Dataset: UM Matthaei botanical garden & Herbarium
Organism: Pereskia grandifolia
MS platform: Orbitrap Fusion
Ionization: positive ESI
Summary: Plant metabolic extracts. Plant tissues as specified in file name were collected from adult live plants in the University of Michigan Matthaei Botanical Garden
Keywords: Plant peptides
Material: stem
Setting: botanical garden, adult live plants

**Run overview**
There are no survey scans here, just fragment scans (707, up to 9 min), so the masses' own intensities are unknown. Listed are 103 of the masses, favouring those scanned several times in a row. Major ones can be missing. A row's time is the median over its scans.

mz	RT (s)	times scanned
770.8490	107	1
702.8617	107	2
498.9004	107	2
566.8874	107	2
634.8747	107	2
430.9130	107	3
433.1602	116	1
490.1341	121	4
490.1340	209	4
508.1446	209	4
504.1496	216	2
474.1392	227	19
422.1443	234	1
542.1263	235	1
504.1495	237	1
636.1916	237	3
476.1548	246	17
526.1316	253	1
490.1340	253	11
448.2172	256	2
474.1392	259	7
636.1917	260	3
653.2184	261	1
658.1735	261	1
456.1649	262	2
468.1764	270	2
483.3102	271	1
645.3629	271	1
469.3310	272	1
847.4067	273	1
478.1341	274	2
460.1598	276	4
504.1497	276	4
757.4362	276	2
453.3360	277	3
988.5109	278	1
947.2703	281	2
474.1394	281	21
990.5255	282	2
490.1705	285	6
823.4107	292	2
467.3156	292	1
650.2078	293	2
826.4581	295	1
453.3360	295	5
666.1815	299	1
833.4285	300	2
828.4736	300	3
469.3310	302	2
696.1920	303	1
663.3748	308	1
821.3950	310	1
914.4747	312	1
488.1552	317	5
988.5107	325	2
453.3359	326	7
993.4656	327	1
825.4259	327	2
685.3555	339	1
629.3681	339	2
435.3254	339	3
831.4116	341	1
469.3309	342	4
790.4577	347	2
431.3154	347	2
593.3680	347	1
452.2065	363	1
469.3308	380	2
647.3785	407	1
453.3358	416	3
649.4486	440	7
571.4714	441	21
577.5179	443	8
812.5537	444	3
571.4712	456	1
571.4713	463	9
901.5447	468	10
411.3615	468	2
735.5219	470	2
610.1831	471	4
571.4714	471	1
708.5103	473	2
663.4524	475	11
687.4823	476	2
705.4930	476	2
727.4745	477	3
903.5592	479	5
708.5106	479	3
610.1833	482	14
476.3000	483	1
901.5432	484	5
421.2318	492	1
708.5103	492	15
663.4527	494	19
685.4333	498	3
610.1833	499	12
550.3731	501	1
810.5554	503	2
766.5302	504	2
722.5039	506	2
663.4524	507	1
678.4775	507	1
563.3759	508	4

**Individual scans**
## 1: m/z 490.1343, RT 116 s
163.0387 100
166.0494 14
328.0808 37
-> Ion C23H24NO11+, likely [M+H]+ of C23H23NO11; structure open. Confidence 0.75. Likely class: Organooxygen compounds.
Fragment ions: 163.0387 C9H7O3+ | 166.0494 C8H8NO3+ | 328.0808 C17H14NO6+

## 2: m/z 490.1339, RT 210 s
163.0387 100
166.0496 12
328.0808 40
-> Ion C23H24NO11+, likely [M+H]+ of C23H23NO11; structure open. Confidence 0.75. Likely class: Organooxygen compounds.
Fragment ions: 163.0387 C9H7O3+ | 166.0496 C8H8NO3+ | 328.0808 C17H14NO6+

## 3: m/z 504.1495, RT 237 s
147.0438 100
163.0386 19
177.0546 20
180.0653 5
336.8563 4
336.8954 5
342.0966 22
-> Tentatively Oleracein A, O=C(O)C1Cc2cc(O)c(OC3OC(CO)C(O)C(O)C3O)cc2N1C(=O)C=Cc1ccc(O)cc1 or a related isomer (C24H25NO11, [M+H]+). Confidence 0.50.
Fragment ions: 147.0438 C9H7O2+ | 163.0386 C9H7O3+ | 177.0546 C10H9O3+ | 180.0653 C9H10NO3+ | 342.0966 C18H16NO6+
Chance of each structure for C24H25NO11 [M+H]+: Oleracein A, O=C(O)C1Cc2cc(O)c(OC3OC(CO)C(O)C(O)C3O)cc2N1C(=O)C=Cc1ccc(O)cc1 (0.42) | other (0.58)

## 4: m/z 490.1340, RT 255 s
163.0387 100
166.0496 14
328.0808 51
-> Ion C23H24NO11+, likely [M+H]+ of C23H23NO11; structure open. Confidence 0.75. Likely class: Organooxygen compounds.
Fragment ions: 163.0387 C9H7O3+ | 166.0496 C8H8NO3+ | 328.0808 C17H14NO6+

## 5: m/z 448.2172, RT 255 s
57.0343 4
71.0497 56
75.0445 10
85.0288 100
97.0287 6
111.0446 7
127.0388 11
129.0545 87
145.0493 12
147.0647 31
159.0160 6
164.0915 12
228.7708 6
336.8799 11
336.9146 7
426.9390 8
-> Tentatively CC1OC(OC2C(O)C(CO)OC(OCCc3ccccc3)C2O)C(O)C(O)C1O or a related isomer (C20H30O10, [M+NH4]+). Confidence 0.52. Likely class: Organooxygen compounds.
Fragment ions: 57.0343 C3H5O+ | 71.0497 C4H7O+ | 75.0445 C3H7O2+ | 85.0288 C4H5O2+ | 97.0287 C5H5O2+ | 111.0446 C6H7O2+ | 127.0388 C6H7O3+ | 129.0545 C6H9O3+ | 145.0493 C6H9O4+ | 147.0647 C6H11O4+ | 164.0915 C6H14NO4+

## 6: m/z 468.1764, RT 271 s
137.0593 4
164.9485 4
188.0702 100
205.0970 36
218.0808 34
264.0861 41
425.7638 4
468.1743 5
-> Ion C24H26N3O7+, likely [M+H]+ of C24H25N3O7; structure open. Confidence 0.98. Likely class: Carboxylic acids and derivatives.
Fragment ions: 137.0593 C8H9O2+ | 188.0702 C11H10NO2+ | 205.0970 C11H13N2O2+ | 218.0808 C12H12NO3+ | 264.0861 C13H14NO5+ | 468.1743 precursor

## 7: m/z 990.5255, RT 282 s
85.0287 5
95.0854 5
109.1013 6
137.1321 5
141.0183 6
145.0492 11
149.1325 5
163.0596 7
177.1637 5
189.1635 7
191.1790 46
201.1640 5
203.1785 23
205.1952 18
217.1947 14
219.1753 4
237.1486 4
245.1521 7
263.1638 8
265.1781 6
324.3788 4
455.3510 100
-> Tentatively CC1(C)CCC2(C(=O)OC3OC(CO)C(O)C(O)C3O)C(O)CC3(C)C(=CCC4C5(C)CCC(OC6OC(CO)C(O)C(O)C6OC6OC(C(=O)O)C(O)C(O)C6O)C(C)(C)C5CCC43C)C2C1 or a related isomer (C48H76O20, [M+NH4]+). Confidence 0.52.
Fragment ions: 85.0287 C4H5O2+ | 95.0854 C7H11+ | 109.1013 C8H13+ | 137.1321 C10H17+ | 141.0183 C6H5O4+ | 145.0492 C6H9O4+ | 149.1325 C11H17+ | 163.0596 C6H11O5+ | 177.1637 C13H21+ | 189.1635 C14H21+ | 191.1790 C14H23+ | 201.1640 C15H21+ | 205.1952 C15H25+ | 217.1947 C16H25+ | 219.1753 C15H23O+ | 237.1486 C14H21O3+ | 263.1638 C16H23O3+ | 455.3510 C30H47O3+

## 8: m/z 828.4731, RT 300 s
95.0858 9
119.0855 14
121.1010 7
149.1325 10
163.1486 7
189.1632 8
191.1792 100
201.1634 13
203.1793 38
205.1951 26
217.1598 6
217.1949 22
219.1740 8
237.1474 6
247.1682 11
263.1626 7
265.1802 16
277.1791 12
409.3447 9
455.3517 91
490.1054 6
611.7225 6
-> Tentatively CC1(C)CCC2(C(=O)OC3OC(CO)C(O)C(O)C3O)CCC3(C)C(=CCC4C5(C)CCC(OC6OC(C(=O)O)C(O)C(O)C6O)C(C)(C)C5CCC43C)C2C1O or a related isomer (C42H66O15, [M+NH4]+). Confidence 0.52.
Fragment ions: 95.0858 C7H11+ | 119.0855 C9H11+ | 121.1010 C9H13+ | 149.1325 C11H17+ | 163.1486 C12H19+ | 189.1632 C14H21+ | 191.1792 C14H23+ | 201.1634 C15H21+ | 203.1793 C15H23+ | 205.1951 C15H25+ | 217.1598 C15H21O+ | 217.1949 C16H25+ | 219.1740 C15H23O+ | 247.1682 C16H23O2+ | 265.1802 C16H25O3+ | 277.1791 C17H25O3+ | 455.3517 C30H47O3+

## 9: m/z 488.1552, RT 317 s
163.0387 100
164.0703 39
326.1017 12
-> Ion C24H26NO10+, likely [M+H]+ of C24H25NO10; structure open. This scan alone may not settle the call. Confidence 0.85.
Fragment ions: 163.0387 C9H7O3+ | 164.0703 C9H10NO2+ | 326.1017 C18H16NO5+

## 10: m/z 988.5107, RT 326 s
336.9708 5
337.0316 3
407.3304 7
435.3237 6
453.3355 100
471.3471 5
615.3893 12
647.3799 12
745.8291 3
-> Ion C48H78NO20+, likely [M+NH4]+ of C48H74O20; structure open. Confidence 0.96. Likely class: Prenol lipids.
Fragment ions: 407.3304 C29H43O+ | 453.3355 C30H45O3+ | 471.3471 C30H47O4+ | 615.3893 C36H55O8+ | 647.3799 C36H55O10+
Chance of each structure for C48H74O20 [M+NH4]+: CC1(C)CC2C3=CCC4C5(C)CCC(OC6OC(C(=O)O)C(O)C(O)C6OC6OC(CO)C(O)C(O)C6O)C(C)(C)C5CCC4(C)C3(C)C=CC2(C(=O)O)CC1OC1OC(CO)C(O)C(O)C1O (0.14) | CC1(C)CCC2(C(=O)OC3OC(CO)C(O)C(O)C3O)CCC3(C)C(=CC(=O)C4C5(C)CCC(OC6OC(C(=O)O)C(O)C(O)C6OC6OC(CO)C(O)C(O)C6O)C(C)(C)C5CCC43C)C2C1 (0.05) | other (0.81)

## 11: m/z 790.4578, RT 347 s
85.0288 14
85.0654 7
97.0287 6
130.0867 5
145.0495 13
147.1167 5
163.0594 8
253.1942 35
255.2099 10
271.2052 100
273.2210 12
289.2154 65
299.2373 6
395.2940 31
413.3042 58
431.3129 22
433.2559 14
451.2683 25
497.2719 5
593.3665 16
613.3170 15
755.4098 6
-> Ion C39H68NO15+, likely [M+NH4]+ of C39H64O15; structure open. Confidence 1.00. Likely class: Steroids and steroid derivatives.
Fragment ions: 85.0288 C4H5O2+ | 85.0654 C5H9O+ | 97.0287 C5H5O2+ | 145.0495 C6H9O4+ | 147.1167 C11H15+ | 163.0594 C6H11O5+ | 253.1942 C19H25+ | 255.2099 C19H27+ | 271.2052 C19H27O+ | 273.2210 C19H29O+ | 289.2154 C19H29O2+ | 299.2373 C21H31O+ | 395.2940 C27H39O2+ | 413.3042 C27H41O3+ | 451.2683 C25H39O7+ | 593.3665 C33H53O9+

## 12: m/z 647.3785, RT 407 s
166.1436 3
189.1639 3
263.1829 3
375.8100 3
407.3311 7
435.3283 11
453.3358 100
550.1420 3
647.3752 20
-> Tentatively CC1(C(=O)O)CCC2(C)CCC3(C)C(=CC(=O)C4C5(C)CCC(OC6OC(C(=O)O)C(O)C(O)C6O)C(C)(C)C5CCC43C)C2C1 or a related isomer (C36H54O10, [M+H]+). Confidence 0.68.
Fragment ions: 407.3311 C29H43O+ | 435.3283 C30H43O2+ | 453.3358 C30H45O3+ | 647.3752 precursor
Chance of each structure for C36H54O10 [M+H]+: CC1(C(=O)O)CCC2(C)CCC3(C)C(=CC(=O)C4C5(C)CCC(OC6OC(C(=O)O)C(O)C(O)C6O)C(C)(C)C5CCC43C)C2C1 (0.18) | other (0.82)

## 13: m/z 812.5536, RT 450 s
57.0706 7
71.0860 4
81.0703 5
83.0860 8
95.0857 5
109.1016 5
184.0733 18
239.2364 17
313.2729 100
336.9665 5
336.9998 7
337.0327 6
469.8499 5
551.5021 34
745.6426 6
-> The fragments point to sulfoquinovosyldiacylglycerol: SQDG 16:0_16:0, C41H78O12S, [M+NH4]+. The spectrum gives chain length, not branching or attachment site.
Fragment ions: 57.0706 C4H9+ | 81.0703 C6H9+ | 83.0860 C6H11+ | 95.0857 C7H11+ | 109.1016 C8H13+ | 239.2364 C16H31O+ | 313.2729 C19H37O3+ | 551.5021 C35H67O4+

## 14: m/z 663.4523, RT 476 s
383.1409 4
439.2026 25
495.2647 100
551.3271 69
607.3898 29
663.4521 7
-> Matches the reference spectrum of Tris(2,4-di-tert-butylphenyl)phosphate. Formula C42H63O4P, ion [M+H]+, structure CC(C)(C)c1ccc(OP(=O)(Oc2ccc(C(C)(C)C)cc2C(C)(C)C)Oc2ccc(C(C)(C)C)cc2C(C)(C)C)c(C(C)(C)C)c1. Isomers are not excluded. Class: Organic phosphoric acids and derivatives.
Fragment ions: 383.1409 C22H24O4P+ | 439.2026 C26H32O4P+ | 495.2647 C30H40O4P+ | 551.3271 C34H48O4P+ | 607.3898 C38H56O4P+ | 663.4521 precursor

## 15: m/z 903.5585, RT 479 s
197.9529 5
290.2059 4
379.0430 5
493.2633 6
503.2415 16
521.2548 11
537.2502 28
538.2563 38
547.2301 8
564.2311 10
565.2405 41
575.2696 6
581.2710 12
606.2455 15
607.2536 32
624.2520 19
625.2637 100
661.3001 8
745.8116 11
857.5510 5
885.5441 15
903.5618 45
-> Tentatively C=Cc1c(C)c2cc3nc(c4c5nc(cc6[nH]c(cc1[nH]2)c(C)c6CC)C(C)=C5C(=O)OC4(O)C(=O)OC)C(CCC(=O)OCC=C(C)CCCC(C)CCCC(C)CCCC(C)C)C3C or a related isomer (C55H74N4O7, [M+H]+). Confidence 0.61. Likely class: Tetrapyrroles and derivatives.
Fragment ions: 493.2633 C36H33N2+ | 537.2502 C32H33N4O4+ | 538.2563 C29H36N3O7+ | 606.2455 C35H34N4O6+• | 607.2536 C35H35N4O6+ | 625.2637 C35H37N4O7+ | 661.3001 C39H41N4O6+ | 903.5618 precursor

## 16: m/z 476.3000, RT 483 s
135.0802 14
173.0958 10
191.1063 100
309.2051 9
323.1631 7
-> Likely CCCCOCCOCC(O)COc1ccc(C(C)(C)c2ccc(OCC3CO3)cc2)cc1 (C27H38O6, [M+NH4]+). Confidence 0.78. Likely class: Benzene and substituted derivatives.
Fragment ions: 135.0802 C9H11O+ | 173.0958 C12H13O+ | 191.1063 C12H15O2+ | 309.2051 C18H29O4+
Chance of each structure for C27H38O6 [M+NH4]+: CCCCOCCOCC(O)COc1ccc(C(C)(C)c2ccc(OCC3CO3)cc2)cc1 (0.78) | other (0.22)

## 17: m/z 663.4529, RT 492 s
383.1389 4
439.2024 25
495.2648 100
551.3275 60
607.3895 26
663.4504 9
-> Putatively Tris(2,4-di-tert-butylphenyl)phosphate (C42H63O4P, [M+H]+): CC(C)(C)c1ccc(OP(=O)(Oc2ccc(C(C)(C)C)cc2C(C)(C)C)Oc2ccc(C(C)(C)C)cc2C(C)(C)C)c(C(C)(C)C)c1. Class: Organic acids and derivatives > Organic phosphoric acids and derivatives.
Fragment ions: 439.2024 C26H32O4P+ | 495.2648 C30H40O4P+ | 551.3275 C34H48O4P+ | 607.3895 C38H56O4P+ | 663.4504 precursor

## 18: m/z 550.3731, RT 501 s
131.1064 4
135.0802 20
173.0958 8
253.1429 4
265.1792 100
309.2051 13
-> [M+NH4]+ of C31H48O7; best candidate, uncertain: CCCCOCCOCC(O)COc1ccc(C(C)(C)c2ccc(OCC(O)COCCCC)cc2)cc1. Confidence 0.65. Likely class: Benzene and substituted derivatives.
Fragment ions: 135.0802 C9H11O+ | 173.0958 C12H13O+ | 265.1792 C16H25O3+ | 309.2051 C18H29O4+
Chance of each structure for C31H48O7 [M+NH4]+: CCCCOCCOCC(O)COc1ccc(C(C)(C)c2ccc(OCC(O)COCCCC)cc2)cc1 (0.65) | CC(C)COCCOCC(O)COc1ccc(C(C)(C)c2ccc(OCC(O)COCC(C)C)cc2)cc1 (in silico) (0.03) | other (0.32)

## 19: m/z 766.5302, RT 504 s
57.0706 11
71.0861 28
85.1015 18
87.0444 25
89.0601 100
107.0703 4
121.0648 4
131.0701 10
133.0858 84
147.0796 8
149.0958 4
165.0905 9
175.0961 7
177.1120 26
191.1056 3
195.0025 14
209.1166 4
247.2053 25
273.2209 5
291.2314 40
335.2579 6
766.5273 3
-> Tentatively CCCCCCCCCc1ccc(OCCOCCOCCOCCOCCOCCOCCOCCOCCOCCOCCOCCO)cc1 or a related isomer (C39H72O13, [M+NH4]+). Confidence 0.52.
Fragment ions: 57.0706 C4H9+ | 71.0861 C5H11+ | 85.1015 C6H13+ | 87.0444 C4H7O2+ | 89.0601 C4H9O2+ | 121.0648 C8H9O+ | 131.0701 C6H11O3+ | 133.0858 C6H13O3+ | 147.0796 C10H11O+ | 149.0958 C10H13O+ | 165.0905 C10H13O2+ | 175.0961 C8H15O4+ | 177.1120 C8H17O4+ | 247.2053 C17H27O+ | 273.2209 C19H29O+ | 291.2314 C19H31O2+ | 335.2579 C21H35O3+ | 766.5273 precursor
Chance of each structure for C39H72O13 [M+NH4]+: CCCCCCCCCc1ccc(OCCOCCOCCOCCOCCOCCOCCOCCOCCOCCOCCOCCO)cc1 (0.33) | CCCCCCC(C)(C)c1ccc(OCCOCCOCCOCCOCCOCCOCCOCCOCCOCCOCCOCCO)cc1 (0.04) | other (0.63)

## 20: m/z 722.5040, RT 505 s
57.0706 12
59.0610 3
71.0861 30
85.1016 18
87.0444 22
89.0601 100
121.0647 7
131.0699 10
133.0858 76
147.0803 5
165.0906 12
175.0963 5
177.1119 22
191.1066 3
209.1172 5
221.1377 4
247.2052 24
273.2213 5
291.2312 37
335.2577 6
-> Tentatively CCCCCCCCCc1ccc(OCCOCCOCCOCCOCCOCCOCCOCCOCCOCCOCCO)cc1 or a related isomer (C37H68O12, [M+NH4]+). Confidence 0.53. Likely class: Phenol ethers.
Fragment ions: 57.0706 C4H9+ | 71.0861 C5H11+ | 85.1016 C6H13+ | 87.0444 C4H7O2+ | 89.0601 C4H9O2+ | 121.0647 C8H9O+ | 131.0699 C6H11O3+ | 133.0858 C6H13O3+ | 147.0803 C10H11O+ | 165.0906 C10H13O2+ | 175.0963 C8H15O4+ | 177.1119 C8H17O4+ | 209.1172 C12H17O3+ | 247.2052 C17H27O+ | 273.2213 C19H29O+ | 291.2312 C19H31O2+ | 335.2577 C21H35O3+
Chance of each structure for C37H68O12 [M+NH4]+: CCCCCCCCCc1ccc(OCCOCCOCCOCCOCCOCCOCCOCCOCCOCCOCCO)cc1 (0.37) | CCCCCCC(C)(C)c1ccc(OCCOCCOCCOCCOCCOCCOCCOCCOCCOCCOCCO)cc1 (0.11) | CCC(C)CCC(CC)c1ccc(OCCOCCOCCOCCOCCOCCOCCOCCOCCOCCOCCO)cc1 (0.06) | other (0.46)

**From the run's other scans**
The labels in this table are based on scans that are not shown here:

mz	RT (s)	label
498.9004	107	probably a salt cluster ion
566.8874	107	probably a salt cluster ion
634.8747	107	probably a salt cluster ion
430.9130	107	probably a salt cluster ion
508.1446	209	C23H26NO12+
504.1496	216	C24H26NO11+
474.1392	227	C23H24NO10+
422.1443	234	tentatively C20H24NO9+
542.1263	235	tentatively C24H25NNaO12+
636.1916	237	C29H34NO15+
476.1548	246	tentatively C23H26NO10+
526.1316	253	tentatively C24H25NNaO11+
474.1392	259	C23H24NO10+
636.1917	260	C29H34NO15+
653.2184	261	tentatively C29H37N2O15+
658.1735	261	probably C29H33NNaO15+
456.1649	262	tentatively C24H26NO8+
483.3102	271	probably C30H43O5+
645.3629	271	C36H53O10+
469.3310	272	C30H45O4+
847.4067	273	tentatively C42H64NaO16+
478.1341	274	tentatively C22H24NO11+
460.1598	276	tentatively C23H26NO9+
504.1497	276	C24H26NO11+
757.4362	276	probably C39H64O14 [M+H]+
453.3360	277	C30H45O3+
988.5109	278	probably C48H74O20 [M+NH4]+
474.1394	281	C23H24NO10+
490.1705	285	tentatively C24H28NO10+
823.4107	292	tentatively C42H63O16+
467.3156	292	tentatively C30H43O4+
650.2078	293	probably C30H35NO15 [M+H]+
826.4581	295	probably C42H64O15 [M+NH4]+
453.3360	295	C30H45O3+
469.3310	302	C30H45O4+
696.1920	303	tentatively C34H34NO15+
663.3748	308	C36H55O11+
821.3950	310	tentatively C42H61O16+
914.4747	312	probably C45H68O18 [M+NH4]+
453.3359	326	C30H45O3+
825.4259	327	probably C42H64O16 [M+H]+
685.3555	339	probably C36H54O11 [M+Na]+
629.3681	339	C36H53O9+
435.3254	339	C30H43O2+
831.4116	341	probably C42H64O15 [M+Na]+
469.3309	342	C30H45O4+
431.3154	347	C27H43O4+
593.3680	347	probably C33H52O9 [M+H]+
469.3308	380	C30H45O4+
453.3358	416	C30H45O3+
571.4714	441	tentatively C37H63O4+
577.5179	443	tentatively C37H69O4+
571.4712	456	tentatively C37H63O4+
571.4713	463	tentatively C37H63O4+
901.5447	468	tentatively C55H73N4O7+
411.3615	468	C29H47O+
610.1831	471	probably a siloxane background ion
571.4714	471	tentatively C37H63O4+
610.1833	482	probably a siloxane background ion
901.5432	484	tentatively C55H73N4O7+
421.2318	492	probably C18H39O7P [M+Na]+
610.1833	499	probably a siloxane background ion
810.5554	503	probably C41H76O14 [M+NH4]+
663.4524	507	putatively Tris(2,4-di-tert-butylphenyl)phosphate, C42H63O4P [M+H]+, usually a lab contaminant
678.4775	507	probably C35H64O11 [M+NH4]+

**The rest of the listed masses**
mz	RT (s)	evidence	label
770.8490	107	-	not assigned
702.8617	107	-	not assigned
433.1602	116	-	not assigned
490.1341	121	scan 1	probably C23H23NO11 [M+H]+
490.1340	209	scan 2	probably C23H23NO11 [M+H]+
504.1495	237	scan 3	tentatively Oleracein A or an isomer, C24H25NO11 [M+H]+
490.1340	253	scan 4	probably C23H23NO11 [M+H]+
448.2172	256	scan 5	tentatively CC1OC(OC2C(O)C(CO)OC(OCCc3ccccc3)C2O)C(O)C(O)C1O or an isomer, C20H30O10 [M+NH4]+
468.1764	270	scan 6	probably C24H25N3O7 [M+H]+
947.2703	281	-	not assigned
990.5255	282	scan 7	tentatively CC1(C)CCC2(C(=O)OC3OC(CO)C(O)C(O)C3O)C(O)CC3(C)C(=CCC4C5(C)CCC(OC6OC(CO)C(O)C(O)C6OC6OC(C(=O)O)C(O)C(O)C6O)C(C)(C)C5CCC43C)C2C1 or an isomer, C48H76O20 [M+NH4]+
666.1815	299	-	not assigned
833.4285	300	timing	probably [M+Na]+ of the molecule that gives 828.4736 (C42H66O15)
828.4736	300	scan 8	tentatively CC1(C)CCC2(C(=O)OC3OC(CO)C(O)C(O)C3O)CCC3(C)C(=CCC4C5(C)CCC(OC6OC(C(=O)O)C(O)C(O)C6O)C(C)(C)C5CCC43C)C2C1O or an isomer, C42H66O15 [M+NH4]+
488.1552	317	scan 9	probably C24H25NO10 [M+H]+
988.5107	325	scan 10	probably C48H74O20 [M+NH4]+
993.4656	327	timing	probably [M+Na]+ of the molecule that gives 988.5107 (C48H74O20)
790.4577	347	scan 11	probably C39H64O15 [M+NH4]+
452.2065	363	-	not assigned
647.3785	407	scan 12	tentatively CC1(C(=O)O)CCC2(C)CCC3(C)C(=CC(=O)C4C5(C)CCC(OC6OC(C(=O)O)C(O)C(O)C6O)C(C)(C)C5CCC43C)C2C1 or an isomer, C36H54O10 [M+H]+
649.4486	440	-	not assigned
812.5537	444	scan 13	SQDG 16:0_16:0, C41H78O12S [M+NH4]+
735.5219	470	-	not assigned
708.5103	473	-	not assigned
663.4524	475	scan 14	putatively Tris(2,4-di-tert-butylphenyl)phosphate, C42H63O4P [M+H]+, usually a lab contaminant
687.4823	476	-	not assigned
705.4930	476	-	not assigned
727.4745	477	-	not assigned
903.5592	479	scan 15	tentatively C=Cc1c(C)c2cc3nc(c4c5nc(cc6[nH]c(cc1[nH]2)c(C)c6CC)C(C)=C5C(=O)OC4(O)C(=O)OC)C(CCC(=O)OCC=C(C)CCCC(C)CCCC(C)CCCC(C)C)C3C or an isomer, C55H74N4O7 [M+H]+
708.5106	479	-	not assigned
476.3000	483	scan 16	likely CCCCOCCOCC(O)COc1ccc(C(C)(C)c2ccc(OCC3CO3)cc2)cc1, C27H38O6 [M+NH4]+, usually a lab contaminant
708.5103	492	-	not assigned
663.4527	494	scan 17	putatively Tris(2,4-di-tert-butylphenyl)phosphate, C42H63O4P [M+H]+, usually a lab contaminant
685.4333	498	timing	probably [M+Na]+ of the molecule that gives 663.4527 (putatively Tris(2,4-di-tert-butylphenyl)phosphate), usually a lab contaminant
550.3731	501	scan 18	tentatively CCCCOCCOCC(O)COc1ccc(C(C)(C)c2ccc(OCC(O)COCCCC)cc2)cc1, C31H48O7 [M+NH4]+, usually a lab contaminant
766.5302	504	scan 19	tentatively CCCCCCCCCc1ccc(OCCOCCOCCOCCOCCOCCOCCOCCOCCOCCOCCOCCO)cc1 or an isomer, C39H72O13 [M+NH4]+, usually a lab contaminant
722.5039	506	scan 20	tentatively CCCCCCCCCc1ccc(OCCOCCOCCOCCOCCOCCOCCOCCOCCOCCOCCO)cc1 or an isomer, C37H68O12 [M+NH4]+, usually a lab contaminant
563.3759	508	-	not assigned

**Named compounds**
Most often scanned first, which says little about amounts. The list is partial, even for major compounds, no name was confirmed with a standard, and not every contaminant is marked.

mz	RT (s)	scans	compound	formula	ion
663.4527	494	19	putatively Tris(2,4-di-tert-butylphenyl)phosphate, usually a lab contaminant	C42H63O4P	[M+H]+
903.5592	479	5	tentatively C=Cc1c(C)c2cc3nc(c4c5nc(cc6[nH]c(cc1[nH]2)c(C)c6CC)C(C)=C5C(=O)OC4(O)C(=O)OC)C(CCC(=O)OCC=C(C)CCCC(C)CCCC(C)CCCC(C)C)C3C or an isomer	C55H74N4O7	[M+H]+
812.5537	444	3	SQDG 16:0_16:0	C41H78O12S	[M+NH4]+
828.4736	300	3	tentatively CC1(C)CCC2(C(=O)OC3OC(CO)C(O)C(O)C3O)CCC3(C)C(=CCC4C5(C)CCC(OC6OC(C(=O)O)C(O)C(O)C6O)C(C)(C)C5CCC43C)C2C1O or an isomer	C42H66O15	[M+NH4]+
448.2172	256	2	tentatively CC1OC(OC2C(O)C(CO)OC(OCCc3ccccc3)C2O)C(O)C(O)C1O or an isomer	C20H30O10	[M+NH4]+
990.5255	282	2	tentatively CC1(C)CCC2(C(=O)OC3OC(CO)C(O)C(O)C3O)C(O)CC3(C)C(=CCC4C5(C)CCC(OC6OC(CO)C(O)C(O)C6OC6OC(C(=O)O)C(O)C(O)C6O)C(C)(C)C5CCC43C)C2C1 or an isomer	C48H76O20	[M+NH4]+
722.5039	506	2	tentatively CCCCCCCCCc1ccc(OCCOCCOCCOCCOCCOCCOCCOCCOCCOCCOCCO)cc1 or an isomer, usually a lab contaminant	C37H68O12	[M+NH4]+
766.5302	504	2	tentatively CCCCCCCCCc1ccc(OCCOCCOCCOCCOCCOCCOCCOCCOCCOCCOCCOCCO)cc1 or an isomer, usually a lab contaminant	C39H72O13	[M+NH4]+
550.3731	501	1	tentatively CCCCOCCOCC(O)COc1ccc(C(C)(C)c2ccc(OCC(O)COCCCC)cc2)cc1, usually a lab contaminant	C31H48O7	[M+NH4]+
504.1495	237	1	tentatively Oleracein A or an isomer	C24H25NO11	[M+H]+
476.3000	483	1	likely CCCCOCCOCC(O)COc1ccc(C(C)(C)c2ccc(OCC3CO3)cc2)cc1, usually a lab contaminant	C27H38O6	[M+NH4]+
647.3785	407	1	tentatively CC1(C(=O)O)CCC2(C)CCC3(C)C(=CC(=O)C4C5(C)CCC(OC6OC(C(=O)O)C(O)C(O)C6O)C(C)(C)C5CCC43C)C2C1 or an isomer	C36H54O10	[M+H]+